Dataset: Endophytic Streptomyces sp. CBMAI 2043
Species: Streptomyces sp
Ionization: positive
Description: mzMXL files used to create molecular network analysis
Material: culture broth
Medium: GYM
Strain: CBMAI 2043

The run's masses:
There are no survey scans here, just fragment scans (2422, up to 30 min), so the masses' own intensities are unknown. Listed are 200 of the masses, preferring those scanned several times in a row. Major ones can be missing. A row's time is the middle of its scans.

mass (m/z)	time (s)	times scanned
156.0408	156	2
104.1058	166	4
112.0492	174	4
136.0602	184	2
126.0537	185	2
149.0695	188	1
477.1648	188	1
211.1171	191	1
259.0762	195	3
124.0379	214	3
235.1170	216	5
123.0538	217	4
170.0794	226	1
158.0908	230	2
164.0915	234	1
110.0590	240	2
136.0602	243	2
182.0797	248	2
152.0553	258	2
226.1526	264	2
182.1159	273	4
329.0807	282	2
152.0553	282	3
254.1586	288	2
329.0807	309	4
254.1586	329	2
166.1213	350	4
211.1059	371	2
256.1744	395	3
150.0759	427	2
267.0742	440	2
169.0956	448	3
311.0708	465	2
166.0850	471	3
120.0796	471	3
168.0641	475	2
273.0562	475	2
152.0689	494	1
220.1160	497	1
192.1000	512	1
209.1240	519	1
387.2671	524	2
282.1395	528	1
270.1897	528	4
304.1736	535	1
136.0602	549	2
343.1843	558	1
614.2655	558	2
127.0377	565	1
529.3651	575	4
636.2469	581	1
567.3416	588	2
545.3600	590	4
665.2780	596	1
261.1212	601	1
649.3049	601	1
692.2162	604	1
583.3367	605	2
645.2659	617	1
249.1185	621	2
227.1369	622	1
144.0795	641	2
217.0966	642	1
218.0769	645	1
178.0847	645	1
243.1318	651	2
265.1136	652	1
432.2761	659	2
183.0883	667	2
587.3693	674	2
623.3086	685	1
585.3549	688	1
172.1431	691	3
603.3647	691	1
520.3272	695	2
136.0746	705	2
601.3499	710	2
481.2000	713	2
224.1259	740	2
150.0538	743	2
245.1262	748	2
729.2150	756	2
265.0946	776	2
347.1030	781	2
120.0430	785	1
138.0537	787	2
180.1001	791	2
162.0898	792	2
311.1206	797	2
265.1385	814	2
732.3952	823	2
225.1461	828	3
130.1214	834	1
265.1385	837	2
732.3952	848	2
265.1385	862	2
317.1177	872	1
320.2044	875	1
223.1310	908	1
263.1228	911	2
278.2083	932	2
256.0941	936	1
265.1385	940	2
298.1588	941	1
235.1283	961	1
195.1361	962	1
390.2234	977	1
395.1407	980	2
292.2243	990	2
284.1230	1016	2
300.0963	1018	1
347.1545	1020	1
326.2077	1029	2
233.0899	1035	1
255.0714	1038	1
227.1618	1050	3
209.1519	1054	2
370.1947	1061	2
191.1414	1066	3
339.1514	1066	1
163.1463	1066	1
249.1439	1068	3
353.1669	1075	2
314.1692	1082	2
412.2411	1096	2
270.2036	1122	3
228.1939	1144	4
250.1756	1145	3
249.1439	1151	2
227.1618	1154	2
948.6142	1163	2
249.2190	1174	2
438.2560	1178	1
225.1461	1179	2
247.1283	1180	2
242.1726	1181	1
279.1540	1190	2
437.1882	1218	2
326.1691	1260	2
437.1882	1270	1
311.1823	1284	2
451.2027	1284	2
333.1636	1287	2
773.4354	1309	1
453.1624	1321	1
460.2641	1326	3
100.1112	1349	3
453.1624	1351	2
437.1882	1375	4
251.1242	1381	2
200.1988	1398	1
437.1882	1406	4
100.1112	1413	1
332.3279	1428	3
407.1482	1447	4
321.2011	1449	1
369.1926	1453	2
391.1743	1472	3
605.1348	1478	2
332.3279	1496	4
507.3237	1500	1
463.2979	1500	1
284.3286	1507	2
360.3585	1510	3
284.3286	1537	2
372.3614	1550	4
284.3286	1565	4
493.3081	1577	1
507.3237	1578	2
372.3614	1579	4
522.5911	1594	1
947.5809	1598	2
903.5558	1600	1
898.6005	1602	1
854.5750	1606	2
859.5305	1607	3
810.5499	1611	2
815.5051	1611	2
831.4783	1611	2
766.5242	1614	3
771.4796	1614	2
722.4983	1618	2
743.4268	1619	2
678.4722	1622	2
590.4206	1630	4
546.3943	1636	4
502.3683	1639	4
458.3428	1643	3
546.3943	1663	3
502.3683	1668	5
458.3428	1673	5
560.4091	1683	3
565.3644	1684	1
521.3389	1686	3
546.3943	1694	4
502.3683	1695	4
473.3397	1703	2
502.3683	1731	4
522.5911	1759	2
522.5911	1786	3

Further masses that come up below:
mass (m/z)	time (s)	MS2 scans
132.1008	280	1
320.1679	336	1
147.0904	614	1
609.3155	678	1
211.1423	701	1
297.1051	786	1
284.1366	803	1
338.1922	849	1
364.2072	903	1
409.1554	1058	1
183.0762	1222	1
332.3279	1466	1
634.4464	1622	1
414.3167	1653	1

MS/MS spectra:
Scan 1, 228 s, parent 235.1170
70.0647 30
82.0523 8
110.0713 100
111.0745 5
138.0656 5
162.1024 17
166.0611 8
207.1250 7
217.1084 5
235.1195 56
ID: Level 2: Cyclo(his-pro) | C11H14N4O2 | [M+H]+ | O=C1NC(Cc2cnc[nH]2)C(=O)N2CCCC12.
Peaks: 70.0647 C4H8N+; 110.0713 C5H8N3+; 138.0656 C6H8N3O+ (C5H7NO lost); 162.1024 C9H12N3+ (C2H3NO2 lost); 166.0611 C7H8N3O2+ (C4H7N lost); 217.1084 C11H13N4O+ (H2O lost); 235.1195 C11H15N4O2+ (precursor)

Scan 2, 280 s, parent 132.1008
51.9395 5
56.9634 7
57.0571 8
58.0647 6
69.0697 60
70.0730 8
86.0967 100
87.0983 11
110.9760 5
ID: [M+H]+ of C6H13NO2; probably Isoleucine, CCC(C)C(N)C(=O)O or a near isomer. Class: Carboxylic acids and derivatives.
Peaks: 58.0647 C3H8N+ (C3H6O2 lost); 69.0697 C5H9+ (CH5NO2 lost); 86.0967 C5H12N+ (CH2O2 lost)

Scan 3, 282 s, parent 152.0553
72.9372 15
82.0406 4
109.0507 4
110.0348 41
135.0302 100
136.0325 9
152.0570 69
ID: Putatively guanine (C5H5N5O, [M+H]+): N=c1nc(O)c2nc[nH]c2[nH]1 Ambiguous: Isoguanine (Nc1nc(=O)[nH]c2nc[nH]c12) fits too. Belongs to Imidazopyrimidines.
Peaks: 109.0507 C4H5N4+ (HNCO lost); 110.0348 C4H4N3O+ (CH2N2 lost); 135.0302 C5H3N4O+ (NH3 lost); 152.0570 C5H6N5O+ (precursor)

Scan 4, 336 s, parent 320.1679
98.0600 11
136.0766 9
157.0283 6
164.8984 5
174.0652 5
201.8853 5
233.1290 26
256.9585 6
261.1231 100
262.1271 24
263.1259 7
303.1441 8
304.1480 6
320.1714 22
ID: Tentatively N=C(N)NCCCC1NC(=O)C(Cc2ccc(O)cc2)NC1=O or a related isomer (C15H21N5O3, [M+H]+).
Peaks: 98.0600 C5H8NO+; 174.0652 C9H8N3O+; 233.1290 C13H17N2O2+ (C2H5N3O lost); 261.1231 C14H17N2O3+ (CH5N3 lost); 303.1441 C15H19N4O3+ (NH3 lost); 320.1714 C15H22N5O3+ (precursor)

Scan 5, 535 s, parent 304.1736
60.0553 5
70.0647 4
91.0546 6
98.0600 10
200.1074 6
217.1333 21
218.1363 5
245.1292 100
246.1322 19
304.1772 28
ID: [M+H]+ of C15H21N5O2; probably N=C(N)NCCCC1NC(=O)C(Cc2ccccc2)NC1=O or a near isomer. Class: Carboxylic acids and derivatives.
Peaks: 70.0647 C4H8N+; 91.0546 C7H7+; 98.0600 C5H8NO+; 200.1074 C13H14NO+; 217.1333 C13H17N2O+ (C2H5N3O lost); 245.1292 C14H17N2O2+ (CH5N3 lost); 304.1772 C15H22N5O2+ (precursor)

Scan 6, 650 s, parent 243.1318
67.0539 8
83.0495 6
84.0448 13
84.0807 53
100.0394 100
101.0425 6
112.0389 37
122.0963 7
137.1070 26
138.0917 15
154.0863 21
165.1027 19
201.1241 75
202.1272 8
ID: C11H18N2O4, seen as [M+H]+. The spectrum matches UNII-73HDP58ZFK, C(C)(=O)N(O)CCCCCN1C(=O)CCC1=O (MSI level 2). The spectrum does not separate it from CC(=O)N(O)CCCCCn1c(O)ccc1O.
Peaks: 67.0539 C5H7+; 84.0448 C4H6NO+; 84.0807 C5H10N+; 100.0394 C4H6NO2+; 112.0389 C5H6NO2+; 122.0963 C8H12N+; 137.1070 C8H13N2+; 138.0917 C8H12NO+; 154.0863 C8H12NO2+ (C3H7NO2 lost); 165.1027 C9H13N2O+ (C2H6O3 lost); 201.1241 C9H17N2O3+ (C2H2O lost)

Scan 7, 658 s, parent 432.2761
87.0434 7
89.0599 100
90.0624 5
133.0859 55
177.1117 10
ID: Likely Nonaethylene glycol, OCCOCCOCCOCCOCCOCCOCCOCCOCCO (C18H38O10, [M+NH4]+). Class: Organooxygen compounds.
Peaks: 87.0434 C4H7O2+; 89.0599 C4H9O2+; 133.0859 C6H13O3+; 177.1117 C8H17O4+
Ranked candidates for C18H38O10 [M+NH4]+: 0.87 Nonaethylene glycol, OCCOCCOCCOCCOCCOCCOCCOCCOCCO; 0.13 not listed

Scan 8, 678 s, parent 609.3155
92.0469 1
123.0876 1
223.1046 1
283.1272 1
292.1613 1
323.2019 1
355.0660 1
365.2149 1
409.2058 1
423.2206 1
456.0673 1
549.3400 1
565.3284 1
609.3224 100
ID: Likely desmethylenylnocardamine, O=C1CCC(=O)N(O)CCCCCNC(=O)CCC(=O)N(O)CCCCNC(=O)CCC(=O)N(O)CCCCCN1 (C26H46N6O9, [M+Na]+).
Peaks: 92.0469 C4H7NNa+; 223.1046 C9H16N2NaO3+; 292.1613 C10H22N5O5+; 409.2058 C17H30N4NaO6+; 609.3224 C26H46N6NaO9+ (precursor)
Ranked candidates for C26H46N6O9 [M+Na]+: 0.78 desmethylenylnocardamine, O=C1CCC(=O)N(O)CCCCCNC(=O)CCC(=O)N(O)CCCCNC(=O)CCC(=O)N(O)CCCCCN1; 0.22 not listed

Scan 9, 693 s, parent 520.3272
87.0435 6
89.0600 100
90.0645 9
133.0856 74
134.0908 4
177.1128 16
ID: Best structure, with high confidence: undecaethylene glycol, OCCOCCOCCOCCOCCOCCOCCOCCOCCOCCOCCO (C22H46O12, [M+NH4]+).
Peaks: 87.0435 C4H7O2+; 89.0600 C4H9O2+; 133.0856 C6H13O3+; 177.1128 C8H17O4+
Ranked candidates for C22H46O12 [M+NH4]+: 0.96 undecaethylene glycol, OCCOCCOCCOCCOCCOCCOCCOCCOCCOCCOCCO; 0.04 not listed

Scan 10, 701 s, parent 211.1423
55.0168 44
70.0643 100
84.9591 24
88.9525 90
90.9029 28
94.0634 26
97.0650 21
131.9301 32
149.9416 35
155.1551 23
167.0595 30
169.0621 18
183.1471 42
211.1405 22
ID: Tentatively Cyclo(proline-leucine), CC(C)CC1NC(=O)C2CCCN2C1=O or a related isomer (C11H18N2O2, [M+H]+). Some main peaks are unassigned, so the spectrum may be mixed.

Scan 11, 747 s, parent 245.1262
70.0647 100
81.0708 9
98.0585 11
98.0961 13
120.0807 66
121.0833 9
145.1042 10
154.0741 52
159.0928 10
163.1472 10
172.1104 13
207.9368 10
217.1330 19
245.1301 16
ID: Tentatively cyclo(L-Phe-D-Pro), O=C1NC(Cc2ccccc2)C(=O)N2CCCC12 or a related isomer (C14H16N2O2, [M+H]+). Class: Carboxylic acids and derivatives.
Peaks: 70.0647 C4H8N+; 81.0708 C6H9+; 98.0961 C6H12N+; 120.0807 C8H10N+; 154.0741 C7H10N2O2+•; 217.1330 C13H17N2O+ (CO lost); 245.1301 C14H17N2O2+ (precursor)

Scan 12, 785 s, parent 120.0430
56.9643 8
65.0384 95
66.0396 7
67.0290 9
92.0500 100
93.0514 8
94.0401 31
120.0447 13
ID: [M+H-H2O]+ of C7H7NO2; best candidate, uncertain: 2-Aminobenzoic acid, Nc1ccccc1C(=O)O. This ion alone may not settle the call.
Peaks: 65.0384 C5H5+ (C2HNO lost); 92.0500 C6H6N+ (CO lost); 120.0447 C7H6NO+ (precursor)

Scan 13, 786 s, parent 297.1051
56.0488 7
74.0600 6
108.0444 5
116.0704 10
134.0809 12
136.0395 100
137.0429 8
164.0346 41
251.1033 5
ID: Likely COC(=O)C(NC(=O)c1cccc(NC=O)c1O)C(C)O (C13H16N2O6, [M+H]+). Class: Benzene and substituted derivatives.
Peaks: 56.0488 C3H6N+; 74.0600 C3H8NO+; 108.0444 C6H6NO+; 116.0704 C5H10NO2+; 134.0809 C5H12NO3+; 136.0395 C7H6NO2+; 164.0346 C8H6NO3+; 251.1033 C12H15N2O4+ (CH2O2 lost)
Ranked candidates for C13H16N2O6 [M+H]+: 0.80 COC(=O)C(NC(=O)c1cccc(NC=O)c1O)C(C)O; 0.20 not listed

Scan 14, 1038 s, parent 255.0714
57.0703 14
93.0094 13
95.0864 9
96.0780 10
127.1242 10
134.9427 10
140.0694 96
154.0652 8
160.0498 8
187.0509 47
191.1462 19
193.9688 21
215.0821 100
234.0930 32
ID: [M+Na]+ of C12H12N2O3; best candidate, uncertain: nalidixic acid, CCn1cc(C(=O)O)c(=O)c2ccc(C)nc21.

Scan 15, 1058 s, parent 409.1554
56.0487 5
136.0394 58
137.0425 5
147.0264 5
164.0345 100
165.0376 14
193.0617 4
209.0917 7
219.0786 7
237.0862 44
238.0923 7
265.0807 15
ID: [M+H]+ of C19H24N2O8; best candidate, uncertain: CCC1C(=O)OC(C)C(NC(=O)c2cccc(NC=O)c2O)C(=O)OC(C)C1O. Class: Benzene and substituted derivatives.
Peaks: 56.0487 C3H6N+; 136.0394 C7H6NO2+; 164.0345 C8H6NO3+; 209.0917 C10H13N2O3+; 237.0862 C11H13N2O4+
Ranked candidates for C19H24N2O8 [M+H]+: 0.61 CCC1C(=O)OC(C)C(NC(=O)c2cccc(NC=O)c2O)C(=O)OC(C)C1O; 0.03 CCC1OC(=O)C(NC(=O)c2cccc(NC=O)c2O)C(C)OC(=O)C(C)C1O (in silico); 0.36 not listed

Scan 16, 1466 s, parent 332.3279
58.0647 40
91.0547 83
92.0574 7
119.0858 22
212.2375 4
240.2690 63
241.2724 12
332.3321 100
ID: Benzyl-dimethyl-tetradecylammonium, CCCCCCCCCCCCCC[N+](C)(C)Cc1ccccc1 or a close isomer (C23H42N, [M]+). Class: Benzene and substituted derivatives.
Peaks: 58.0647 C3H8N+; 91.0547 C7H7+; 119.0858 C9H11+; 212.2375 C14H30N+; 240.2690 C16H34N+ (C7H8 lost); 332.3321 C23H42N+ (precursor)

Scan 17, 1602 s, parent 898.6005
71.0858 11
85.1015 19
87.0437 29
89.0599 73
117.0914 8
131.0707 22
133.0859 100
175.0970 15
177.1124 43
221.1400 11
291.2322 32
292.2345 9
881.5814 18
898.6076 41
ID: Tentatively CCCCCCCCCc1ccc(OCCOCCOCCOCCOCCOCCOCCOCCOCCOCCOCCOCCOCCOCCOCCO)cc1 or a related isomer (C45H84O16, [M+NH4]+).
Peaks: 71.0858 C5H11+; 85.1015 C6H13+; 87.0437 C4H7O2+; 89.0599 C4H9O2+; 117.0914 C6H13O2+; 131.0707 C6H11O3+; 133.0859 C6H13O3+; 175.0970 C8H15O4+; 177.1124 C8H17O4+; 221.1400 C13H19NO2+•; 291.2322 C19H31O2+; 881.5814 C45H85O16+ (NH3 lost); 898.6076 C45H88NO16+ (precursor)
Ranked candidates for C45H84O16 [M+NH4]+: 0.39 CCCCCCCCCc1ccc(OCCOCCOCCOCCOCCOCCOCCOCCOCCOCCOCCOCCOCCOCCOCCO)cc1; 0.04 CCC(C)CCC(CC)c1ccc(OCCOCCOCCOCCOCCOCCOCCOCCOCCOCCOCCOCCOCCOCCOCCO)cc1; 0.57 not listed

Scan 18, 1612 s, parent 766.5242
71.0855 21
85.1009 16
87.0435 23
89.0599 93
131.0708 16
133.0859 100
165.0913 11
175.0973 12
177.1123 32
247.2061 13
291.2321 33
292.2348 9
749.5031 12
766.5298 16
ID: Tentatively CCCCCCCCCc1ccc(OCCOCCOCCOCCOCCOCCOCCOCCOCCOCCOCCOCCO)cc1 or a related isomer (C39H72O13, [M+NH4]+).
Peaks: 71.0855 C5H11+; 85.1009 C6H13+; 87.0435 C4H7O2+; 89.0599 C4H9O2+; 131.0708 C6H11O3+; 133.0859 C6H13O3+; 165.0913 C10H13O2+; 175.0973 C8H15O4+; 177.1123 C8H17O4+; 247.2061 C17H27O+; 291.2321 C19H31O2+; 749.5031 C39H73O13+ (NH3 lost); 766.5298 C39H76NO13+ (precursor)
Ranked candidates for C39H72O13 [M+NH4]+: 0.34 CCCCCCCCCc1ccc(OCCOCCOCCOCCOCCOCCOCCOCCOCCOCCOCCOCCO)cc1; 0.10 CCCCCCC(C)(C)c1ccc(OCCOCCOCCOCCOCCOCCOCCOCCOCCOCCOCCOCCO)cc1; 0.06 CCC(C)CCC(CC)c1ccc(OCCOCCOCCOCCOCCOCCOCCOCCOCCOCCOCCOCCO)cc1; 0.03 CCCCC(CCCC)c1ccc(OCCOCCOCCOCCOCCOCCOCCOCCOCCOCCOCCOCCO)cc1; 0.47 not listed

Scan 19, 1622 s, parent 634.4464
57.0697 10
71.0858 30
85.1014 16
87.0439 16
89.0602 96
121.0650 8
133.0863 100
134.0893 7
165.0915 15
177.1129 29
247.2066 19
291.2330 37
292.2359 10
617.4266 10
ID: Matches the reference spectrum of Nonoxynol-9. Formula C33H60O10, ion [M+NH4]+, structure C(COc1ccc(CCCCCCCCC)cc1)OCCOCCOCCOCCOCCOCCOCCOCCO. Belongs to Benzenoids / Phenol ethers.
Peaks: 57.0697 C4H9+; 71.0858 C5H11+; 85.1014 C6H13+; 87.0439 C4H7O2+; 89.0602 C4H9O2+; 121.0650 C8H9O+; 133.0863 C6H13O3+; 165.0915 C10H13O2+; 177.1129 C8H17O4+; 617.4266 C33H61O10+ (NH3 lost)

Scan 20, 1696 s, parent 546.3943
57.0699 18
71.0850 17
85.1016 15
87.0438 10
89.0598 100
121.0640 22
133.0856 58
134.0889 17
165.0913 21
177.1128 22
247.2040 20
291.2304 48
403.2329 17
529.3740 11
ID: Tentatively CCCCCCCCCc1ccc(OCCOCCOCCOCCOCCOCCOCCO)cc1 or a related isomer (C29H52O8, [M+NH4]+).
Peaks: 57.0699 C4H9+; 71.0850 C5H11+; 85.1016 C6H13+; 87.0438 C4H7O2+; 121.0640 C8H9O+; 165.0913 C10H13O2+; 403.2329 C20H35O8+; 529.3740 C29H53O8+ (NH3 lost)
Ranked candidates for C29H52O8 [M+NH4]+: 0.22 CCCCCCCCCc1ccc(OCCOCCOCCOCCOCCOCCOCCO)cc1; 0.18 CCCCCCC(C)(C)c1ccc(OCCOCCOCCOCCOCCOCCOCCO)cc1; 0.60 not listed

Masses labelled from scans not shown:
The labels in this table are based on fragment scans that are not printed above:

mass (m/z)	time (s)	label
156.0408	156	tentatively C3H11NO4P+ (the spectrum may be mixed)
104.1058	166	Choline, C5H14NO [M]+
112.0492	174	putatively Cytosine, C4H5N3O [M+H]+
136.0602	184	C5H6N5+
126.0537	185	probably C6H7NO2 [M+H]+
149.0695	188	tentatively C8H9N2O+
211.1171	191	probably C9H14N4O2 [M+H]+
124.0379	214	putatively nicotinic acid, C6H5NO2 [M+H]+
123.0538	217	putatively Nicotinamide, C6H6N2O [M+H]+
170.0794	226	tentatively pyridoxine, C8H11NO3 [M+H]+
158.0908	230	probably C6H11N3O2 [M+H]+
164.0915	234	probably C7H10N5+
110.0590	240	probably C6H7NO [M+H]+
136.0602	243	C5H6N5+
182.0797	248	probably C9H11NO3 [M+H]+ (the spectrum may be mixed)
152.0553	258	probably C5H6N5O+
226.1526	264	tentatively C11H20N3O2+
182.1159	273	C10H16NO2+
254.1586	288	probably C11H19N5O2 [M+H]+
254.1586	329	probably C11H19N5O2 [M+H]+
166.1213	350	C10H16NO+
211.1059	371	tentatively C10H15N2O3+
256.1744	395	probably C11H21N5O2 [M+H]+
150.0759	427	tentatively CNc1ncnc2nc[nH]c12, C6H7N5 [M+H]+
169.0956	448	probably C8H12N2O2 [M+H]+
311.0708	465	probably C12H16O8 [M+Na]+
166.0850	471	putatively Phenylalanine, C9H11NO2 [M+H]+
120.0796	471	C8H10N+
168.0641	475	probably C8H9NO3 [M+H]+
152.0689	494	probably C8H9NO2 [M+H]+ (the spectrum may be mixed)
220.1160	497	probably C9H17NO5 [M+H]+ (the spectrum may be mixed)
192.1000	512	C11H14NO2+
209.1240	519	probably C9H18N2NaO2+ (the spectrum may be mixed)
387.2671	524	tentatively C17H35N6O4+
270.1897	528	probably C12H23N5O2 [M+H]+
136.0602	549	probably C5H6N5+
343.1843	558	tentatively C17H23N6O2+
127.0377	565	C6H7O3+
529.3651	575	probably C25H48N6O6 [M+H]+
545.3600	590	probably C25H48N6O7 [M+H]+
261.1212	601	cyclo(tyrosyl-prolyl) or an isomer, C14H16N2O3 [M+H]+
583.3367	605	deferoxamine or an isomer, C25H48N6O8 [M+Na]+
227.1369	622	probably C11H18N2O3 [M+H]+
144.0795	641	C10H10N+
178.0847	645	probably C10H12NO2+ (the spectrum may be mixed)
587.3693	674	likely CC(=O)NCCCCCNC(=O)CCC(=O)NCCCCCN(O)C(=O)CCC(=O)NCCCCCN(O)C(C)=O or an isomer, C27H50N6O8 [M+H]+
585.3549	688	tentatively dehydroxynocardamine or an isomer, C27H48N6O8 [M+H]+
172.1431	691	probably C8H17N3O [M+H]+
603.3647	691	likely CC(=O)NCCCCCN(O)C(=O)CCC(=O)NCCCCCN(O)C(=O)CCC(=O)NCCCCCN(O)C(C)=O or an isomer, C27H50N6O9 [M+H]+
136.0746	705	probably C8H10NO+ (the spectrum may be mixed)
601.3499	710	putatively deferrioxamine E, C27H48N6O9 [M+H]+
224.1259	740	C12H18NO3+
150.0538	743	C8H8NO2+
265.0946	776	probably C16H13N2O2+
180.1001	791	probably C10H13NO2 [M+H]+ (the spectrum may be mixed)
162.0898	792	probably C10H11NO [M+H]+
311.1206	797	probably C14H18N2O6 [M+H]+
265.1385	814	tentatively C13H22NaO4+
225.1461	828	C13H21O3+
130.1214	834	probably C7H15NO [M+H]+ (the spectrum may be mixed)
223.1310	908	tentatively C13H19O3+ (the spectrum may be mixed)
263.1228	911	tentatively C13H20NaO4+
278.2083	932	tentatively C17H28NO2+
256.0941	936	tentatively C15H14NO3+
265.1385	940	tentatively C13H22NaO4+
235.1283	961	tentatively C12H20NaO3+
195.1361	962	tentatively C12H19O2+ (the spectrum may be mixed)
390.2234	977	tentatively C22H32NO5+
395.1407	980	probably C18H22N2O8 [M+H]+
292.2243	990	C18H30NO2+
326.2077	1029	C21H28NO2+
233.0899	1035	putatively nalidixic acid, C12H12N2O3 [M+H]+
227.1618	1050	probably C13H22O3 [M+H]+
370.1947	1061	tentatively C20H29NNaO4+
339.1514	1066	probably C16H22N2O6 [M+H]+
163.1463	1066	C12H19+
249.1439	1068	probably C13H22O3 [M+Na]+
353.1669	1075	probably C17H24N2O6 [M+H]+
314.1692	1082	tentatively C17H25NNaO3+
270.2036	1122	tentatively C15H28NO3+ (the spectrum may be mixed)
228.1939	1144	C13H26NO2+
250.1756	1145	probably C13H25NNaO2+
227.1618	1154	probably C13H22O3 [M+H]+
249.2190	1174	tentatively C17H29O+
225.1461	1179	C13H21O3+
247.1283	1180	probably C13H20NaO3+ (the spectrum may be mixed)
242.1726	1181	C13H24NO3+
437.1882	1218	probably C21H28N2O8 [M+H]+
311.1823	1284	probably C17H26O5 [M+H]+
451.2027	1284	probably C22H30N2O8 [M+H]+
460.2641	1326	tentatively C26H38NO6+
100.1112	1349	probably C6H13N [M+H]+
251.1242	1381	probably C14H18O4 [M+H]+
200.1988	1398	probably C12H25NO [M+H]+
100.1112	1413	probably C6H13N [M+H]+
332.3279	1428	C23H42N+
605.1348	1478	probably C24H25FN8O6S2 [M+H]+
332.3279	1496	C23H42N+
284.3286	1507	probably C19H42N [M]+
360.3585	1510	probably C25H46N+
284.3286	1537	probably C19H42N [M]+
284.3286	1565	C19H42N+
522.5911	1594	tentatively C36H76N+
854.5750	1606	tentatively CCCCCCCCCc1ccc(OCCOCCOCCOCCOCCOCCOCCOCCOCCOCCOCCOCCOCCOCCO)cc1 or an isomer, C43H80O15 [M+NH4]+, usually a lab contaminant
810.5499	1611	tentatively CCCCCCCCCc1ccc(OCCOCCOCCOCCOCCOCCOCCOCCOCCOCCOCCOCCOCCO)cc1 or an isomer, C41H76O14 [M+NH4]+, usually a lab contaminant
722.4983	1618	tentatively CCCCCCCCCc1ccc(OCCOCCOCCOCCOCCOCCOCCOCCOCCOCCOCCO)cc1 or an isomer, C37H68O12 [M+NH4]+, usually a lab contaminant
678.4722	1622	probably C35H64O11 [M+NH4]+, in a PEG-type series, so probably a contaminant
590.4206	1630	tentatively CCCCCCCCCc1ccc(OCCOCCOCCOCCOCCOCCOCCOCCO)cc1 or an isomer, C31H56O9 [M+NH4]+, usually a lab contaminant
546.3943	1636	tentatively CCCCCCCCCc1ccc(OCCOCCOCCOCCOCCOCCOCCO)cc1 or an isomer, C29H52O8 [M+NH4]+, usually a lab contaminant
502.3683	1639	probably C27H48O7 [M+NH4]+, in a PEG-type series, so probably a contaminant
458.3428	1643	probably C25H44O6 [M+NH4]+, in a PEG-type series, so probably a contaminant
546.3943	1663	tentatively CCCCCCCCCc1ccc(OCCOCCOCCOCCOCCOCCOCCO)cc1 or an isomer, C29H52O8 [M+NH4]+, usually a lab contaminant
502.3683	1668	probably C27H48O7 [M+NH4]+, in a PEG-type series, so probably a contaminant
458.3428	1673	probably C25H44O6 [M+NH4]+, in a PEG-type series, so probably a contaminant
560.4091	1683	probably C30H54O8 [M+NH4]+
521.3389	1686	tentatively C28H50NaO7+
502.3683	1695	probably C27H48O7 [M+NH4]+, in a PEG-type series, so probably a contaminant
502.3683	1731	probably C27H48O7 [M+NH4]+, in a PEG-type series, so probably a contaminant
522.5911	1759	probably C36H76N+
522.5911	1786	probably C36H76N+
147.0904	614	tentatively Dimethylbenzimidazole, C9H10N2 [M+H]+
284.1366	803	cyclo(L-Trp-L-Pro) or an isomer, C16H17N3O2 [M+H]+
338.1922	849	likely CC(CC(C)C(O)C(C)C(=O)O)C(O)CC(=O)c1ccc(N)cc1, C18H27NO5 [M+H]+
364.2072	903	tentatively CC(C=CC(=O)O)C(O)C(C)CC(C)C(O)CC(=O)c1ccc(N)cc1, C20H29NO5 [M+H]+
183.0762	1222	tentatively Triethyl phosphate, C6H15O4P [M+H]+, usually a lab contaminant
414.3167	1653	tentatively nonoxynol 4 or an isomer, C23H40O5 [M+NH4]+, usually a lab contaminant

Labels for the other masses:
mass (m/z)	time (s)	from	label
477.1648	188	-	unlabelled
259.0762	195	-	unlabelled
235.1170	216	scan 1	putatively Cyclo(his-pro), C11H14N4O2 [M+H]+
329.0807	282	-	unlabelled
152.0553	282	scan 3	putatively guanine or an isomer, C5H5N5O [M+H]+
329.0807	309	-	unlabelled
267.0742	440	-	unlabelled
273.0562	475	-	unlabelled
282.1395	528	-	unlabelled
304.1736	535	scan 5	likely N=C(N)NCCCC1NC(=O)C(Cc2ccccc2)NC1=O or an isomer, C15H21N5O2 [M+H]+
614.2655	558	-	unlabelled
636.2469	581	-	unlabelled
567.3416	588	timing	probably [M+Na]+ of the molecule that gives 545.3600 (C25H48N6O7)
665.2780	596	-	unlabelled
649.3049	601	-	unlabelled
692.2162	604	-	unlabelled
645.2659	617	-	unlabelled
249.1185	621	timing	probably [M+Na]+ of the molecule that gives 227.1369 (C11H18N2O3)
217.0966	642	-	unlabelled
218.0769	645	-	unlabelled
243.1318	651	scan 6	putatively UNII-73HDP58ZFK or an isomer, C11H18N2O4 [M+H]+
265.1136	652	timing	probably [M+Na]+ of the molecule that gives 243.1318 (putatively UNII-73HDP58ZFK or an isomer)
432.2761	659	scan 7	likely Nonaethylene glycol, C18H38O10 [M+NH4]+, usually a lab contaminant
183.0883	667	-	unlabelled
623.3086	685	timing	probably [M+K]+ of the molecule that gives 585.3549 (tentatively dehydroxynocardamine or an isomer)
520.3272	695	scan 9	undecaethylene glycol, C22H46O12 [M+NH4]+, usually a lab contaminant
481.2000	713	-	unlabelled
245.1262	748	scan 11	tentatively cyclo(L-Phe-D-Pro) or an isomer, C14H16N2O2 [M+H]+
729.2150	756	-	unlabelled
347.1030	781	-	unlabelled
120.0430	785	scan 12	tentatively 2-Aminobenzoic acid, C7H7NO2 [M+H-H2O]+
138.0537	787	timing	probably [M+H]+ of the molecule that gives 120.0430 (tentatively 2-Aminobenzoic acid)
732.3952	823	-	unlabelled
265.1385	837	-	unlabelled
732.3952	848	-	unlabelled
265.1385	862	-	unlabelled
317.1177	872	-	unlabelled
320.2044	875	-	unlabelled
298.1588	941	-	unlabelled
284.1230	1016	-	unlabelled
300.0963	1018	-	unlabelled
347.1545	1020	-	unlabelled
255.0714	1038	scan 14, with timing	probably [M+Na]+ of the molecule that gives 233.0899 (putatively nalidixic acid)
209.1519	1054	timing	probably [M+H-H2O]+ of the molecule that gives 227.1618 (C13H22O3)
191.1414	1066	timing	probably [M+H-2H2O]+ of the molecule that gives 249.1439 (C13H22O3)
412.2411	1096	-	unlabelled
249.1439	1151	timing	probably [M+Na]+ of the molecule that gives 227.1618 (C13H22O3)
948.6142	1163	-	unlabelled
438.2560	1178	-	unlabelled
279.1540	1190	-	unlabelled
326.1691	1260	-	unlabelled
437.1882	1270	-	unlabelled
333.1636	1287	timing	probably [M+Na]+ of the molecule that gives 311.1823 (C17H26O5)
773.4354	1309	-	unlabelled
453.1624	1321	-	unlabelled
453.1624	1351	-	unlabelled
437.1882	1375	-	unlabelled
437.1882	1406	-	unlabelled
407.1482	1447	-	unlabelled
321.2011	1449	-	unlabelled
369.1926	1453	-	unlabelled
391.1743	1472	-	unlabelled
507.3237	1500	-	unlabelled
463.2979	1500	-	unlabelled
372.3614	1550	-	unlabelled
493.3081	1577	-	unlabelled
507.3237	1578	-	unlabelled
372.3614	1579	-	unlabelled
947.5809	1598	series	likely an ethoxylated polymer, in a series with steps of C2H4O
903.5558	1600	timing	probably [M+Na]+ of the molecule that gives 898.6005 (C45H84O16), usually a lab contaminant
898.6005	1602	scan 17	tentatively CCCCCCCCCc1ccc(OCCOCCOCCOCCOCCOCCOCCOCCOCCOCCOCCOCCOCCOCCOCCO)cc1 or an isomer, C45H84O16 [M+NH4]+, usually a lab contaminant
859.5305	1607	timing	probably [M+Na]+ of the molecule that gives 854.5750 (C43H80O15), usually a lab contaminant
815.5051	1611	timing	probably [M+Na]+ of the molecule that gives 810.5499 (C41H76O14), usually a lab contaminant
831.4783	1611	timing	probably [M+K]+ of the molecule that gives 810.5499 (C41H76O14), usually a lab contaminant
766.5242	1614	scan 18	tentatively CCCCCCCCCc1ccc(OCCOCCOCCOCCOCCOCCOCCOCCOCCOCCOCCOCCO)cc1 or an isomer, C39H72O13 [M+NH4]+, usually a lab contaminant
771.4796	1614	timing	probably [M+Na]+ of the molecule that gives 766.5242 (C39H72O13), usually a lab contaminant
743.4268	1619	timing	probably [M+K]+ of the molecule that gives 722.4983 (C37H68O12), usually a lab contaminant
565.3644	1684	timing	probably [M+Na]+ of the molecule that gives 560.4091 (C30H54O8)
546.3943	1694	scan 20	tentatively CCCCCCCCCc1ccc(OCCOCCOCCOCCOCCOCCOCCO)cc1 or an isomer, C29H52O8 [M+NH4]+, usually a lab contaminant
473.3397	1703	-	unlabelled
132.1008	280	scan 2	likely Isoleucine or an isomer, C6H13NO2 [M+H]+
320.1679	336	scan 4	tentatively N=C(N)NCCCC1NC(=O)C(Cc2ccc(O)cc2)NC1=O or an isomer, C15H21N5O3 [M+H]+
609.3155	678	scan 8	likely desmethylenylnocardamine, C26H46N6O9 [M+Na]+
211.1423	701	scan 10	tentatively Cyclo(proline-leucine) or an isomer, C11H18N2O2 [M+H]+ (the spectrum may be mixed)
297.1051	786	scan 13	likely COC(=O)C(NC(=O)c1cccc(NC=O)c1O)C(C)O, C13H16N2O6 [M+H]+
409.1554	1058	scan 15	tentatively CCC1C(=O)OC(C)C(NC(=O)c2cccc(NC=O)c2O)C(=O)OC(C)C1O, C19H24N2O8 [M+H]+
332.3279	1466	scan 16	Benzyl-dimethyl-tetradecylammonium or an isomer, C23H42N [M]+, usually a lab contaminant
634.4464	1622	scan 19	putatively Nonoxynol-9, C33H60O10 [M+NH4]+, usually a lab contaminant

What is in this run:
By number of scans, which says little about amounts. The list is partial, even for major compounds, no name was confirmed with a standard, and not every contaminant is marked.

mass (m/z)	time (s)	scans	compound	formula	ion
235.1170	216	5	putatively Cyclo(his-pro)	C11H14N4O2	[M+H]+
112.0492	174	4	putatively Cytosine	C4H5N3O	[M+H]+
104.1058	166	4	Choline	C5H14NO	[M]+
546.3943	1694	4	tentatively CCCCCCCCCc1ccc(OCCOCCOCCOCCOCCOCCOCCO)cc1 or an isomer, usually a lab contaminant	C29H52O8	[M+NH4]+
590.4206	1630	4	tentatively CCCCCCCCCc1ccc(OCCOCCOCCOCCOCCOCCOCCOCCO)cc1 or an isomer, usually a lab contaminant	C31H56O9	[M+NH4]+
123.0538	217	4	putatively Nicotinamide	C6H6N2O	[M+H]+
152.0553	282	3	putatively guanine or an isomer	C5H5N5O	[M+H]+
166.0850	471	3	putatively Phenylalanine	C9H11NO2	[M+H]+
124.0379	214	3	putatively nicotinic acid	C6H5NO2	[M+H]+
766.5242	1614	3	tentatively CCCCCCCCCc1ccc(OCCOCCOCCOCCOCCOCCOCCOCCOCCOCCOCCOCCO)cc1 or an isomer, usually a lab contaminant	C39H72O13	[M+NH4]+
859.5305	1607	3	tentatively CCCCCCCCCc1ccc(OCCOCCOCCOCCOCCOCCOCCOCCOCCOCCOCCOCCOCCOCCO)cc1 or an isomer, usually a lab contaminant	C43H80O15	probably [M+Na]+
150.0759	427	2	tentatively CNc1ncnc2nc[nH]c12	C6H7N5	[M+H]+
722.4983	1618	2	tentatively CCCCCCCCCc1ccc(OCCOCCOCCOCCOCCOCCOCCOCCOCCOCCOCCO)cc1 or an isomer, usually a lab contaminant	C37H68O12	[M+NH4]+
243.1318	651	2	putatively UNII-73HDP58ZFK or an isomer	C11H18N2O4	[M+H]+
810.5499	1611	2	tentatively CCCCCCCCCc1ccc(OCCOCCOCCOCCOCCOCCOCCOCCOCCOCCOCCOCCOCCO)cc1 or an isomer, usually a lab contaminant	C41H76O14	[M+NH4]+
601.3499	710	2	putatively deferrioxamine E	C27H48N6O9	[M+H]+
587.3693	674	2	likely CC(=O)NCCCCCNC(=O)CCC(=O)NCCCCCN(O)C(=O)CCC(=O)NCCCCCN(O)C(C)=O or an isomer	C27H50N6O8	[M+H]+
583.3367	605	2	deferoxamine or an isomer	C25H48N6O8	[M+Na]+
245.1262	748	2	tentatively cyclo(L-Phe-D-Pro) or an isomer	C14H16N2O2	[M+H]+
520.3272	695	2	undecaethylene glycol, usually a lab contaminant	C22H46O12	[M+NH4]+
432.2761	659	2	likely Nonaethylene glycol, usually a lab contaminant	C18H38O10	[M+NH4]+
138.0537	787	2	tentatively 2-Aminobenzoic acid	C7H7NO2	probably [M+H]+
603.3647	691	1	likely CC(=O)NCCCCCN(O)C(=O)CCC(=O)NCCCCCN(O)C(=O)CCC(=O)NCCCCCN(O)C(C)=O or an isomer	C27H50N6O9	[M+H]+
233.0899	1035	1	putatively nalidixic acid	C12H12N2O3	[M+H]+
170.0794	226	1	tentatively pyridoxine	C8H11NO3	[M+H]+
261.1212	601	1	cyclo(tyrosyl-prolyl) or an isomer	C14H16N2O3	[M+H]+
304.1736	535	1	likely N=C(N)NCCCC1NC(=O)C(Cc2ccccc2)NC1=O or an isomer	C15H21N5O2	[M+H]+
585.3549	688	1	tentatively dehydroxynocardamine or an isomer	C27H48N6O8	[M+H]+
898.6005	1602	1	tentatively CCCCCCCCCc1ccc(OCCOCCOCCOCCOCCOCCOCCOCCOCCOCCOCCOCCOCCOCCOCCO)cc1 or an isomer, usually a lab contaminant	C45H84O16	[M+NH4]+
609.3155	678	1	likely desmethylenylnocardamine	C26H46N6O9	[M+Na]+
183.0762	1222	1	tentatively Triethyl phosphate, usually a lab contaminant	C6H15O4P	[M+H]+
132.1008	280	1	likely Isoleucine or an isomer	C6H13NO2	[M+H]+
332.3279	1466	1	Benzyl-dimethyl-tetradecylammonium or an isomer, usually a lab contaminant	C23H42N	[M]+
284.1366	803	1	cyclo(L-Trp-L-Pro) or an isomer	C16H17N3O2	[M+H]+
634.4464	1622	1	putatively Nonoxynol-9, usually a lab contaminant	C33H60O10	[M+NH4]+
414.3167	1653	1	tentatively nonoxynol 4 or an isomer, usually a lab contaminant	C23H40O5	[M+NH4]+
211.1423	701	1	tentatively Cyclo(proline-leucine) or an isomer (the spectrum may be mixed)	C11H18N2O2	[M+H]+
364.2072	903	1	tentatively CC(C=CC(=O)O)C(O)C(C)CC(C)C(O)CC(=O)c1ccc(N)cc1	C20H29NO5	[M+H]+
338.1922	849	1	likely CC(CC(C)C(O)C(C)C(=O)O)C(O)CC(=O)c1ccc(N)cc1	C18H27NO5	[M+H]+
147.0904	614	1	tentatively Dimethylbenzimidazole	C9H10N2	[M+H]+
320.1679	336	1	tentatively N=C(N)NCCCC1NC(=O)C(Cc2ccc(O)cc2)NC1=O or an isomer	C15H21N5O3	[M+H]+
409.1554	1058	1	tentatively CCC1C(=O)OC(C)C(NC(=O)c2cccc(NC=O)c2O)C(=O)OC(C)C1O	C19H24N2O8	[M+H]+
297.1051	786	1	likely COC(=O)C(NC(=O)c1cccc(NC=O)c1O)C(C)O	C13H16N2O6	[M+H]+